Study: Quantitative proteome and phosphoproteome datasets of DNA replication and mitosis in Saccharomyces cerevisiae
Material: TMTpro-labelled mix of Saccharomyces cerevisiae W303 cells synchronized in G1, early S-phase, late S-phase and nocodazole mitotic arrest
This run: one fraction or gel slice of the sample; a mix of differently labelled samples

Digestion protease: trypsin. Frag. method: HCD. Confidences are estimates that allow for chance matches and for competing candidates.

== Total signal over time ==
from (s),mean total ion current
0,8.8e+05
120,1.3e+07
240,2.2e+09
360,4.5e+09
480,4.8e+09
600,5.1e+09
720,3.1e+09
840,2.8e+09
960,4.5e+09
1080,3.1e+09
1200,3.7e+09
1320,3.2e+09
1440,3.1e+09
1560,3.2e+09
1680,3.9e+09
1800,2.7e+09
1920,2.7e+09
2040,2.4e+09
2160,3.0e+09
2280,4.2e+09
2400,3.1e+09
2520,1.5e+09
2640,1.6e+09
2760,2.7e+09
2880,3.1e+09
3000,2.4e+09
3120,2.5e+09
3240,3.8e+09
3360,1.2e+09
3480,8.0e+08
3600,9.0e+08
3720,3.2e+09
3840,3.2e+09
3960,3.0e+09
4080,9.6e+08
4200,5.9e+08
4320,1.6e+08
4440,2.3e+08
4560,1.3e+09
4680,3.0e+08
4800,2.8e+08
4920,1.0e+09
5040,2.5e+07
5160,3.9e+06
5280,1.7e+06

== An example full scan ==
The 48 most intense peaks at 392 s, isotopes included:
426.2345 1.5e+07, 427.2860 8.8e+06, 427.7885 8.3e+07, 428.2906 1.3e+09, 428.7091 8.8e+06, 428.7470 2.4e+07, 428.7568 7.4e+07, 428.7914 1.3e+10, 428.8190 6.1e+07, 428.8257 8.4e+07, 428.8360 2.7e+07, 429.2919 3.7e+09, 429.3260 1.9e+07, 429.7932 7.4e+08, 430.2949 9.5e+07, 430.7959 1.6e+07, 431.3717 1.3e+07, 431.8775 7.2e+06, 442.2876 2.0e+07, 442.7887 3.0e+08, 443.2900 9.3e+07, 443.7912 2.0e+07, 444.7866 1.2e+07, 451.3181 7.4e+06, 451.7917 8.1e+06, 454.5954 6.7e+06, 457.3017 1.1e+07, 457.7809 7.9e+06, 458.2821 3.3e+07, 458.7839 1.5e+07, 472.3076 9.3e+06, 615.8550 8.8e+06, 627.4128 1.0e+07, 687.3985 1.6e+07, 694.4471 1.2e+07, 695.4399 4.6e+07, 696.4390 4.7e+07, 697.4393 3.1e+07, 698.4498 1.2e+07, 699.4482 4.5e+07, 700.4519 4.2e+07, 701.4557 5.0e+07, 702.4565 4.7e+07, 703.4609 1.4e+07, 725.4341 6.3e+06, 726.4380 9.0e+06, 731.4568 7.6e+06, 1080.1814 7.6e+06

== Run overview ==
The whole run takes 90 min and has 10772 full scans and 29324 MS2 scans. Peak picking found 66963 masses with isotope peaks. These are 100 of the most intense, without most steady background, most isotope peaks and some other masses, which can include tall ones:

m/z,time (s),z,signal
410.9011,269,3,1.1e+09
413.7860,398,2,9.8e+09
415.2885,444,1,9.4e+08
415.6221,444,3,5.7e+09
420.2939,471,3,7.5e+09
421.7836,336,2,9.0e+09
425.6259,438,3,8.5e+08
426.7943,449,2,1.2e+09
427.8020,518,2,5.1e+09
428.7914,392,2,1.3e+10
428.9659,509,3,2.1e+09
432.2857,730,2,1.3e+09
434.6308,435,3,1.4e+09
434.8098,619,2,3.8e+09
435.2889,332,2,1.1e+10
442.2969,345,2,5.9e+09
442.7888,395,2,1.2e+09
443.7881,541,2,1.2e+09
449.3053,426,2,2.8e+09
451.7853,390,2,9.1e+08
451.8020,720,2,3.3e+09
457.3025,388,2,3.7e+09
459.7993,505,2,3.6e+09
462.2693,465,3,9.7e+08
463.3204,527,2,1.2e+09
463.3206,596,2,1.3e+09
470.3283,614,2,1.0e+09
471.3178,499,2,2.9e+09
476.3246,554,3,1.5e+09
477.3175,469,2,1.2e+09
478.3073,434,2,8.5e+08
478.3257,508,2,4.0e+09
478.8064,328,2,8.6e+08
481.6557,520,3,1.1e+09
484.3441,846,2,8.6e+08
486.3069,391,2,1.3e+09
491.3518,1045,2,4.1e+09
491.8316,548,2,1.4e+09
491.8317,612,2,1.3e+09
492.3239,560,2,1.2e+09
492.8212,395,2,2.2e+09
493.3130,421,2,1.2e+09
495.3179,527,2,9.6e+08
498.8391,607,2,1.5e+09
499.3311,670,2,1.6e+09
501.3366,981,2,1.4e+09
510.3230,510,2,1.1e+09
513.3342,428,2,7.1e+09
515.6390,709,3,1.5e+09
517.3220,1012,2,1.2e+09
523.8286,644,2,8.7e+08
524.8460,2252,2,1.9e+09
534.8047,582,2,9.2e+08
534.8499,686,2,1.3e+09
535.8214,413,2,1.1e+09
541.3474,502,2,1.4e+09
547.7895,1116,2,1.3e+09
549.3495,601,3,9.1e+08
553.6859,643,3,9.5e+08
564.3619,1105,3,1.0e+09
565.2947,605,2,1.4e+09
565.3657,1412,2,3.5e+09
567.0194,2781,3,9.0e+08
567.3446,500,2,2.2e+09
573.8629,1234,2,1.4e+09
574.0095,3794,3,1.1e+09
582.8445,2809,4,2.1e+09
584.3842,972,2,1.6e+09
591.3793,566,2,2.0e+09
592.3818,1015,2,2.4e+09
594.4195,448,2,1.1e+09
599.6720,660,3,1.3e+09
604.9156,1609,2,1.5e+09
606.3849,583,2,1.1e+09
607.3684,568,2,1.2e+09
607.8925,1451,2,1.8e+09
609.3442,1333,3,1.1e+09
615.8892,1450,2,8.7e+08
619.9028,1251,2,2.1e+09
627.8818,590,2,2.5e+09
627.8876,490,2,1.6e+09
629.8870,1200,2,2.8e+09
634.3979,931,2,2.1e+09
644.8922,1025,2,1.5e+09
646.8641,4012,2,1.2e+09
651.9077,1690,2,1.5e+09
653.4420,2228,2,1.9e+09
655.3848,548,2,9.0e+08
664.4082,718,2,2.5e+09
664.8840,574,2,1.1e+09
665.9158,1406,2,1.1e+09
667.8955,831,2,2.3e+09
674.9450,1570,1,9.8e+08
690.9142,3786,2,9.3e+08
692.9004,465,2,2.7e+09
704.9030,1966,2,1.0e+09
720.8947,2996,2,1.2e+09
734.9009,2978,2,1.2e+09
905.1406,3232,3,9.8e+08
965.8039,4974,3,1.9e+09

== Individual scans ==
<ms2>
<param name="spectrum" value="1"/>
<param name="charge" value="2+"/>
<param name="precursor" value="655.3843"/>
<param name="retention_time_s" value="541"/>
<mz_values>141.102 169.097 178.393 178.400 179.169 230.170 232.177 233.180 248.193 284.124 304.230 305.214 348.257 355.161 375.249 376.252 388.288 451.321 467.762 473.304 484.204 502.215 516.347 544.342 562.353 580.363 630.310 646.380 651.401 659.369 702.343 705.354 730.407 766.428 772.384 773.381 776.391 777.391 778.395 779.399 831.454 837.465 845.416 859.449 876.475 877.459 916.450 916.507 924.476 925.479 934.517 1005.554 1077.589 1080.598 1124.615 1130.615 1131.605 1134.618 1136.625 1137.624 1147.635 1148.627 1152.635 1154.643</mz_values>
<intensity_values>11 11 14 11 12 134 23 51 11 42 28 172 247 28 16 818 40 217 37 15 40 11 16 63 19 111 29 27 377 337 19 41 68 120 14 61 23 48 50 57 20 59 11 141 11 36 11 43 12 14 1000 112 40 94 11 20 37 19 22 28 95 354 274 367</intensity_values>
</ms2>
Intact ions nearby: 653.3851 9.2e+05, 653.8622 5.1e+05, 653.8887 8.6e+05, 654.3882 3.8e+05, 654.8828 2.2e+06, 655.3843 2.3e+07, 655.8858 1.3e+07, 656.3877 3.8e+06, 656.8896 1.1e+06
Assignment: [+304.2071]-APADAEK[+304.2071]
Probability correct: 0.99
From: Nascent polypeptide-associated complex subunit beta-1 (EGD1, Q02642)
Fragment matches:
| m/z | ion |
|---|---|
| 451.321 | y1 |
| 580.363 | y2 |
| 651.401 | y3 |
| 766.428 | y4 |
| 837.465 | y5 |
| 934.517 | y6 |
| 467.762 | y6^2 |
| 376.252 | b1 |
| 473.304 | b2 |
| 544.342 | b3 |
| 659.369 | b4 |
| 730.407 | b5 |
| 859.449 | b6 |
| 562.353 | y2-18 |
| 916.507 | y6-18 |
| 348.257 | a1 |
| 516.347 | a3 |
| 831.454 | a6 |
| 646.380 | precursor-18^2 |
| 141.102 | int. PA-28 |
| 169.097 | int. PA |
| 284.124 | int. PAD |
| 355.161 | int. PADA |
| 484.204 | int. PADAE |
| 305.214 | whole tag |

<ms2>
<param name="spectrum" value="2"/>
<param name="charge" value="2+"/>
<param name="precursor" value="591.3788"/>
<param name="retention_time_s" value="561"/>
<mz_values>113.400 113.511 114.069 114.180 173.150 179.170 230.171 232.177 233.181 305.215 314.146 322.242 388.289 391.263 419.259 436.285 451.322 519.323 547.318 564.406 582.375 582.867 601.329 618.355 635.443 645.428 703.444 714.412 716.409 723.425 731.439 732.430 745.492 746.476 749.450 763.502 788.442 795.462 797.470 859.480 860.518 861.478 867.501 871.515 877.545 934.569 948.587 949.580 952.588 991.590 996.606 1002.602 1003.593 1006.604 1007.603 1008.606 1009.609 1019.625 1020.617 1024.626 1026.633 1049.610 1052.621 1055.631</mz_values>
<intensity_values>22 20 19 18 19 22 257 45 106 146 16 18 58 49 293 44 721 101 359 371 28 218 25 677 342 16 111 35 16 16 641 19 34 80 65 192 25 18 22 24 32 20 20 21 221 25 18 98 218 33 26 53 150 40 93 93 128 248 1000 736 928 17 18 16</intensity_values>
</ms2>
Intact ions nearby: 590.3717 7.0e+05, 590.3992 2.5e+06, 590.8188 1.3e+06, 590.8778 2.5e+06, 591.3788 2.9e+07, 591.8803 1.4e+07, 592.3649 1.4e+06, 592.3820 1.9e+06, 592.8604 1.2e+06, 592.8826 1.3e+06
Assignment: [+304.2071]-GGGAALK[+304.2071]
Probability correct: 0.80
From: Fatty acid synthase subunit alpha (FAS2, P19097), if the peptide is right
Fragment matches:
| m/z | ion |
|---|---|
| 451.322 | y1 |
| 564.406 | y2 |
| 635.443 | y3 |
| 763.502 | y5 |
| 419.259 | b2 |
| 547.318 | b4 |
| 618.355 | b5 |
| 731.439 | b6 |
| 746.476 | y5-17 |
| 391.263 | a2 |
| 519.323 | a4 |
| 703.444 | a6 |
| 582.375 | precursor-18^2 |
| 582.867 | precursor-17^2 |
| 305.215 | whole tag |

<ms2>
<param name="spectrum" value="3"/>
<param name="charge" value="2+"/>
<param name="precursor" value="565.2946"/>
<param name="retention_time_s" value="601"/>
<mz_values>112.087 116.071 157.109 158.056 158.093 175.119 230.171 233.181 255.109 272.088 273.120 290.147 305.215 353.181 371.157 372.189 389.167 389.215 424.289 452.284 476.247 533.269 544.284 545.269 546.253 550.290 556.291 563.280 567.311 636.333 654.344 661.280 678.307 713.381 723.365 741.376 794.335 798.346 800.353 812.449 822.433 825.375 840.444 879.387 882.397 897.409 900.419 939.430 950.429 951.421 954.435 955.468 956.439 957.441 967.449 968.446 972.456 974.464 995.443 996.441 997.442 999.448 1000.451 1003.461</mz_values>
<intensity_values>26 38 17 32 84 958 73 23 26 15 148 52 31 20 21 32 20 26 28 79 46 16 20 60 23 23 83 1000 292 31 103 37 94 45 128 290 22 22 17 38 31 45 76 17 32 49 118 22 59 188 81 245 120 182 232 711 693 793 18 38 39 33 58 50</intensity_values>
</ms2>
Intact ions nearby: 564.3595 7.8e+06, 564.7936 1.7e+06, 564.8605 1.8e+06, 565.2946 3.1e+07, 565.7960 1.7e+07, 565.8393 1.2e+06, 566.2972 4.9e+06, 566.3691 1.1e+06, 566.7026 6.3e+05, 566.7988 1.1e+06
Assignment: [+304.2071]-FDSSVDR
Probability correct: 0.99
From: FK506-binding protein 1 (FPR1, P20081)
Fragment matches:
| m/z | ion |
|---|---|
| 175.119 | y1 |
| 290.147 | y2 |
| 389.215 | y3 |
| 476.247 | y4 |
| 563.280 | y5 |
| 678.307 | y6 |
| 452.284 | b1 |
| 567.311 | b2 |
| 654.344 | b3 |
| 741.376 | b4 |
| 840.444 | b5 |
| 955.468 | b6 |
| 157.109 | y1-18 |
| 158.093 | y1-17 |
| 273.120 | y2-17 |
| 372.189 | y3-17 |
| 545.269 | y5-18 |
| 546.253 | y5-17 |
| 661.280 | y6-17 |
| 636.333 | b3-18 |
| 723.365 | b4-18 |
| 822.433 | b5-18 |
| 424.289 | a1 |
| 713.381 | a4 |
| 812.449 | a5 |
| 556.291 | precursor-18^2 |
| 389.167 | int. DSSV |
| 112.087 | R-17 immonium |
| 305.215 | whole tag |

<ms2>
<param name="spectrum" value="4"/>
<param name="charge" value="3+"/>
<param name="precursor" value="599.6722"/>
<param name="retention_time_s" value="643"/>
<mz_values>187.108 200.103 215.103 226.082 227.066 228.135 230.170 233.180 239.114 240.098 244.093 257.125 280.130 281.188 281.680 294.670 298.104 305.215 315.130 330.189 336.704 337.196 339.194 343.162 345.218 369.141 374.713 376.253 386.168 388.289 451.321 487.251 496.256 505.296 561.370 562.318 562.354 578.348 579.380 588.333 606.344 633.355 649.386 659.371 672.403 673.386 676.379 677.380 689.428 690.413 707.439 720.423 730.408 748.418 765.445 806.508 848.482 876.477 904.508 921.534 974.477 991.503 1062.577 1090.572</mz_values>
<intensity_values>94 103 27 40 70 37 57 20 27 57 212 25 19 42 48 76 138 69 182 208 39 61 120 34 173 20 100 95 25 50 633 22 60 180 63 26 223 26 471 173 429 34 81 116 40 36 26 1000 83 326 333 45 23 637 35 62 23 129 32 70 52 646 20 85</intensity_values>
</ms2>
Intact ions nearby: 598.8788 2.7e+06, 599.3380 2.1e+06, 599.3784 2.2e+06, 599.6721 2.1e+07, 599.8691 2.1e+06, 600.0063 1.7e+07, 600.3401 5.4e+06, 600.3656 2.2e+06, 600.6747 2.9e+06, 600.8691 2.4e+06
Assignment: [+304.2071]-AETAAQDVQQK[+304.2071]
Probability correct: 0.99
From: Protein ZEO1 (ZEO1, Q08245)
Fragment matches:
| m/z | ion |
|---|---|
| 451.321 | y1 |
| 579.380 | y2 |
| 707.439 | y3 |
| 806.508 | y4 |
| 921.534 | y5 |
| 376.253 | b1 |
| 505.296 | b2 |
| 606.344 | b3 |
| 677.380 | b4 |
| 748.418 | b5 |
| 876.477 | b6 |
| 991.503 | b7 |
| 1090.572 | b8 |
| 561.370 | y2-18 |
| 562.354 | y2-17 |
| 281.680 | y2-17^2 |
| 689.428 | y3-18 |
| 690.413 | y3-17 |
| 904.508 | y5-17 |
| 588.333 | b3-18 |
| 659.371 | b4-18 |
| 730.408 | b5-18 |
| 974.477 | b7-17 |
| 578.348 | a3 |
| 649.386 | a4 |
| 720.423 | a5 |
| 848.482 | a6 |
| 1062.577 | a8 |
| 187.108 | int. DV-28 |
| 200.103 | int. AQ |
| 215.103 | int. DV |
| 228.135 | int. VQ |
| 244.093 | int. QD |
| 257.125 | int. QQ |
| 315.130 | int. AQD |
| 343.162 | int. QDV |
| 386.168 | int. AAQD |
| 305.215 | whole tag |

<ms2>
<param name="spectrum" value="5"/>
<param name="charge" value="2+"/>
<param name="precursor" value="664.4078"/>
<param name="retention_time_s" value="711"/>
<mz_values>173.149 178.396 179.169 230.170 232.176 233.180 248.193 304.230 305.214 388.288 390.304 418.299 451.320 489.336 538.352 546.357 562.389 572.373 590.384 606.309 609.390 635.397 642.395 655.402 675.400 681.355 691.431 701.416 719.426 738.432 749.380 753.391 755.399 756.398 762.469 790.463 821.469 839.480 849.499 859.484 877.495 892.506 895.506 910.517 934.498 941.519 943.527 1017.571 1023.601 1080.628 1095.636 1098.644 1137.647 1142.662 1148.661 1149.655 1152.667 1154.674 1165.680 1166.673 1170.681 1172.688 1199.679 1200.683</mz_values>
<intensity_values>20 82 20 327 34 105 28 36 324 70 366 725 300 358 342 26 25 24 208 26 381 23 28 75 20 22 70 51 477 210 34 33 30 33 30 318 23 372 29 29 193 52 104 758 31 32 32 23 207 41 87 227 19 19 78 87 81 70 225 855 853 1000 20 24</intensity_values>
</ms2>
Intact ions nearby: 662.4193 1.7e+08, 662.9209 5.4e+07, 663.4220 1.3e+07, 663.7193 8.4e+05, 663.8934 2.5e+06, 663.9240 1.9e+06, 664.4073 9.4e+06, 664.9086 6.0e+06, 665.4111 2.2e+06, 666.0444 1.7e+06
Assignment: [+304.2071]-IATEASK[+304.2071]
Probability correct: 0.99
From: Histone H2B.1 (HTB1, P02293) (or a close relative)
Fragment matches:
| m/z | ion |
|---|---|
| 451.320 | y1 |
| 538.352 | y2 |
| 609.390 | y3 |
| 738.432 | y4 |
| 839.480 | y5 |
| 910.517 | y6 |
| 418.299 | b1 |
| 489.336 | b2 |
| 590.384 | b3 |
| 719.426 | b4 |
| 790.463 | b5 |
| 877.495 | b6 |
| 821.469 | y5-18 |
| 892.506 | y6-18 |
| 572.373 | b3-18 |
| 701.416 | b4-18 |
| 859.484 | b6-18 |
| 390.304 | a1 |
| 562.389 | a3 |
| 691.431 | a4 |
| 762.469 | a5 |
| 849.499 | a6 |
| 655.402 | precursor-18^2 |
| 305.214 | whole tag |

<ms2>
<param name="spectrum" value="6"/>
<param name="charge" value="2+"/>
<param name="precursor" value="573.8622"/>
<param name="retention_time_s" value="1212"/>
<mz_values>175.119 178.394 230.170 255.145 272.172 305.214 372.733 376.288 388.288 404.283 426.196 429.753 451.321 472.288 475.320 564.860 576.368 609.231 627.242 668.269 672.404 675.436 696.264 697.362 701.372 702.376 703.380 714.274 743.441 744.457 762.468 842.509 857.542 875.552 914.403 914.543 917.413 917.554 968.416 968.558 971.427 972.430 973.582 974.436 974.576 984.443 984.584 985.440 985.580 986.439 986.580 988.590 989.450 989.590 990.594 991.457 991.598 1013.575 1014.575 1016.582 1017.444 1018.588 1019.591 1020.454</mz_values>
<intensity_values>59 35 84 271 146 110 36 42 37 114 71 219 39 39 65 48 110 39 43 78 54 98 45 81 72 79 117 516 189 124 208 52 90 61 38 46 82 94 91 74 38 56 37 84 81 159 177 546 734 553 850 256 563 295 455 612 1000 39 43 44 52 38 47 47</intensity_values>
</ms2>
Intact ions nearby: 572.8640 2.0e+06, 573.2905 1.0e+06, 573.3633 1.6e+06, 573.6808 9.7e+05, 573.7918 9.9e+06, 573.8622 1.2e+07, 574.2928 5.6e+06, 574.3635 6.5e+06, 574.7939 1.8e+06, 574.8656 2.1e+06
Assignment: [+304.2071]-VATVSLPR
Probability correct: 0.99
From: Trypsin (P00761, Sus scrofa), a common contaminant
Fragment matches:
| m/z | ion |
|---|---|
| 175.119 | y1 |
| 272.172 | y2 |
| 472.288 | y4 |
| 672.404 | y6 |
| 743.441 | y7 |
| 404.283 | b1 |
| 475.320 | b2 |
| 576.368 | b3 |
| 675.436 | b4 |
| 762.468 | b5 |
| 875.552 | b6 |
| 255.145 | y2-17 |
| 744.457 | b5-18 |
| 857.542 | b6-18 |
| 376.288 | a1 |
| 564.860 | precursor-18^2 |
| 305.214 | whole tag |

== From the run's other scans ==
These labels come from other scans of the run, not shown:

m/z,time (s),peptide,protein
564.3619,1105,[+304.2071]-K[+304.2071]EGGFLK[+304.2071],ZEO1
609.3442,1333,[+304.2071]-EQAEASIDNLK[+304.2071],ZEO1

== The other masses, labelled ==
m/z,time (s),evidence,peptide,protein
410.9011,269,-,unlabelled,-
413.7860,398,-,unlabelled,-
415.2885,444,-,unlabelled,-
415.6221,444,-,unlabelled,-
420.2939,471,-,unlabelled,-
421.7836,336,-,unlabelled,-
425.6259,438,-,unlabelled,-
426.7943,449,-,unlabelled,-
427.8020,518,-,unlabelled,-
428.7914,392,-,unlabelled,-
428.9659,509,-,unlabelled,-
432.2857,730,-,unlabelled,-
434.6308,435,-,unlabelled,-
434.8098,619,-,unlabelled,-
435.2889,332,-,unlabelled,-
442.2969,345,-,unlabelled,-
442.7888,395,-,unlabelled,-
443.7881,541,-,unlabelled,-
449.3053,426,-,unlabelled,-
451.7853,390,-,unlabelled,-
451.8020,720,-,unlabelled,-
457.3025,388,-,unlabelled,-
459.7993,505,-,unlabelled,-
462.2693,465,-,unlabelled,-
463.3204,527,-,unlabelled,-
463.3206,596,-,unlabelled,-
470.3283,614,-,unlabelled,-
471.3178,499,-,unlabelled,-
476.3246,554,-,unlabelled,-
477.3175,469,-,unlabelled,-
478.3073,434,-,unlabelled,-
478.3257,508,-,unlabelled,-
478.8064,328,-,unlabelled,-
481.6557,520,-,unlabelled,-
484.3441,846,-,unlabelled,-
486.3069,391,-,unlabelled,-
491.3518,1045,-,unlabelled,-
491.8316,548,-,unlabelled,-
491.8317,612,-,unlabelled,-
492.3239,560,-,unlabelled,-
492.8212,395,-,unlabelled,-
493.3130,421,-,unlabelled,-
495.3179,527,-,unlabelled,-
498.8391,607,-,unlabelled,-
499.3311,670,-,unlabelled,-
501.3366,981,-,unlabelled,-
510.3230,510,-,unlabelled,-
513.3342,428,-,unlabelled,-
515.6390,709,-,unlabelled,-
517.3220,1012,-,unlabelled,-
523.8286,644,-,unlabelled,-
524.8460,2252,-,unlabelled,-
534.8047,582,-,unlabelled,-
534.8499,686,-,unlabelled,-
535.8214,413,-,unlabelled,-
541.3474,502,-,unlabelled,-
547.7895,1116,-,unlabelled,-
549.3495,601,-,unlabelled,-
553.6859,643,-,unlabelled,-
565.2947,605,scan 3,[+304.2071]-FDSSVDR,FPR1
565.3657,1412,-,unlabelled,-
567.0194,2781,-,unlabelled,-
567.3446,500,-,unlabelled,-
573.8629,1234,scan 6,[+304.2071]-VATVSLPR,"Trypsin (P00761) of Sus scrofa, a contaminant"
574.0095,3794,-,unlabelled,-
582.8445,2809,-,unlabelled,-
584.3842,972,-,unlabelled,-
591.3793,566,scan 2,[+304.2071]-GGGAALK[+304.2071] (uncertain),"FAS2, if the peptide is right"
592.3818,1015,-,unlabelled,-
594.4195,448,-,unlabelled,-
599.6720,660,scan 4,[+304.2071]-AETAAQDVQQK[+304.2071],ZEO1
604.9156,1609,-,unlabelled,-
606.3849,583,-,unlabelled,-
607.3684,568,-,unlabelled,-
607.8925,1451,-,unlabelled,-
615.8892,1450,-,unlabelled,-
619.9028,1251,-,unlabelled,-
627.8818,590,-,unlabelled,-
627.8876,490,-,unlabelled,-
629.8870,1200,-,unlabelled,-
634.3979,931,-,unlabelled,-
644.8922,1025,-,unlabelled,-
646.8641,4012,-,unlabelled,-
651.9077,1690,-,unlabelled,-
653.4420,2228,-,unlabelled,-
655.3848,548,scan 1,[+304.2071]-APADAEK[+304.2071],EGD1
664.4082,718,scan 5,[+304.2071]-IATEASK[+304.2071],HTB1 (or a close relative)
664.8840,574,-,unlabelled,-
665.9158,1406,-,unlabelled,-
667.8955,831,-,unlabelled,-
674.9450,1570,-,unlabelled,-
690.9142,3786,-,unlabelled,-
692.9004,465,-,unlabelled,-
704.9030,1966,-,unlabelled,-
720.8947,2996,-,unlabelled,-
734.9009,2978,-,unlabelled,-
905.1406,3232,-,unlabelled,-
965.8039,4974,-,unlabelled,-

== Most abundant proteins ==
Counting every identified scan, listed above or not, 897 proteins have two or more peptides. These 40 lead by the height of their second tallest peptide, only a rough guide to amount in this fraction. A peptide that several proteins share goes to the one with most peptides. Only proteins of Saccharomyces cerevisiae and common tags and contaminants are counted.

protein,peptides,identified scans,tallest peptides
"Protein ZEO1 (ZEO1, Q08245)",11,25,1.3e+09 1.1e+09 1.0e+09
"Histone H2B.1 (HTB1, P02293)",13,19,2.5e+09 8.7e+08 4.5e+08
"Large ribosomal subunit protein P2A (RPP2A, P05319)",4,18,2.4e+09 8.1e+08 6.2e+06
"Small ribosomal subunit protein eS28A (RPS28A, Q3E7X9)",6,17,9.6e+08 7.6e+08 3.3e+08
"Small ribosomal subunit protein uS17A (RPS11A, P0CX47)",7,9,8.3e+08 7.3e+08 5.8e+08
"Large ribosomal subunit protein eL8B (RPL8B, P29453)",23,30,7.7e+08 7.0e+08 1.5e+08
"Small ribosomal subunit protein uS4B (RPS9B, P05755)",16,23,1.1e+09 6.7e+08 8.4e+07
"Large ribosomal subunit protein eL19A (RPL19A, P0CX82)",12,33,2.1e+09 6.5e+08 4.5e+07
"Elongation factor 1-alpha (TEF1, P02994)",14,15,1.1e+09 6.5e+08 5.8e+08
"Glyceraldehyde-3-phosphate dehydrogenase 3 (TDH3, P00359)",22,32,1.3e+09 4.9e+08 3.5e+08
"Large ribosomal subunit protein eL36A (RPL36A, P05745)",11,16,8.1e+08 4.8e+08 3.1e+08
"Large ribosomal subunit protein eL33A (RPL33A, P05744)",9,22,2.7e+09 4.4e+08 1.2e+08
"Small ribosomal subunit protein eS21A (RPS21A, P0C0V8) (or a close relative)",7,10,7.1e+08 4.4e+08 1.6e+08
"Large ribosomal subunit protein eL21A (RPL21A, Q02753) (or a close relative)",8,9,7.8e+08 4.2e+08 3.5e+07
"Large ribosomal subunit protein eL32 (RPL32, P38061)",8,9,5.2e+08 4.0e+08 3.4e+08
"Small ribosomal subunit protein eS27A (RPS27A, P35997) (or a close relative)",4,4,8.5e+08 3.6e+08 2.0e+07
"Large ribosomal subunit protein uL13B (RPL16B, P26785)",14,16,4.1e+08 3.1e+08 1.5e+08
"Heat shock protein 26 (HSP26, P15992)",10,12,3.1e+08 2.8e+08 3.8e+07
"Large ribosomal subunit protein eL31A (RPL31A, P0C2H8)",8,9,5.2e+08 2.6e+08 6.0e+07
"Large ribosomal subunit protein eL27A (RPL27A, P0C2H6) (or a close relative)",8,9,2.8e+08 2.4e+08 7.5e+07
"Small ribosomal subunit protein uS5 (RPS2, P25443)",11,16,5.4e+08 2.3e+08 1.8e+08
"Suppressor protein STM1 (STM1, P39015)",16,29,1.6e+09 2.2e+08 4.3e+07
"Large ribosomal subunit protein P2B (RPP2B, P02400)",5,10,9.3e+08 2.2e+08 1.6e+07
"Protein PAR32 (PAR32, Q12515)",4,4,2.4e+08 2.2e+08 1.4e+06
"Small ribosomal subunit protein uS11A (RPS14A, P06367) (or a close relative)",10,11,6.2e+08 2.1e+08 1.6e+08
"Large ribosomal subunit protein eL14A (RPL14A, P36105) (or a close relative)",5,5,2.9e+08 2.1e+08 2.8e+07
"Eukaryotic translation initiation factor 5A-1 (HYP2, P23301)",13,26,2.7e+08 2.0e+08 1.9e+08
"Small ribosomal subunit protein uS12A (RPS23A, P0CX29)",5,6,2.2e+08 2.0e+08 1.0e+08
"Large ribosomal subunit protein uL22A (RPL17A, P05740) (or a close relative)",14,16,5.7e+08 1.9e+08 4.3e+07
"Small ribosomal subunit protein uS9A (RPS16A, P0CX51)",8,8,2.4e+08 1.9e+08 1.9e+08
"Pyruvate kinase 1 (CDC19, P00549)",17,20,3.4e+08 1.8e+08 1.6e+08
"Small ribosomal subunit protein eS7A (RPS7A, P26786)",12,12,3.9e+08 1.7e+08 3.2e+07
"Peptidyl-prolyl cis-trans isomerase (CPR1, P14832)",9,21,3.5e+08 1.6e+08 1.5e+08
"Large ribosomal subunit protein uL11A (RPL12A, P0CX53)",10,19,2.3e+08 1.6e+08 1.4e+08
"Large ribosomal subunit protein uL4A (RPL4A, P10664)",15,15,4.5e+08 1.5e+08 1.2e+08
"Large ribosomal subunit protein eL6A (RPL6A, Q02326)",11,13,4.1e+08 1.5e+08 2.8e+07
"Alcohol dehydrogenase 1 (ADH1, P00330)",10,13,1.6e+08 1.5e+08 5.1e+07
"Triosephosphate isomerase (TPI1, P00942)",10,11,5.2e+08 1.5e+08 4.2e+07
"Small ribosomal subunit protein eS30A (RPS30A, P0CX33)",5,6,3.1e+08 1.5e+08 1.4e+08
"Large ribosomal subunit protein eL34A (RPL34A, P87262) (or a close relative)",4,4,5.2e+08 1.5e+08 1.2e+07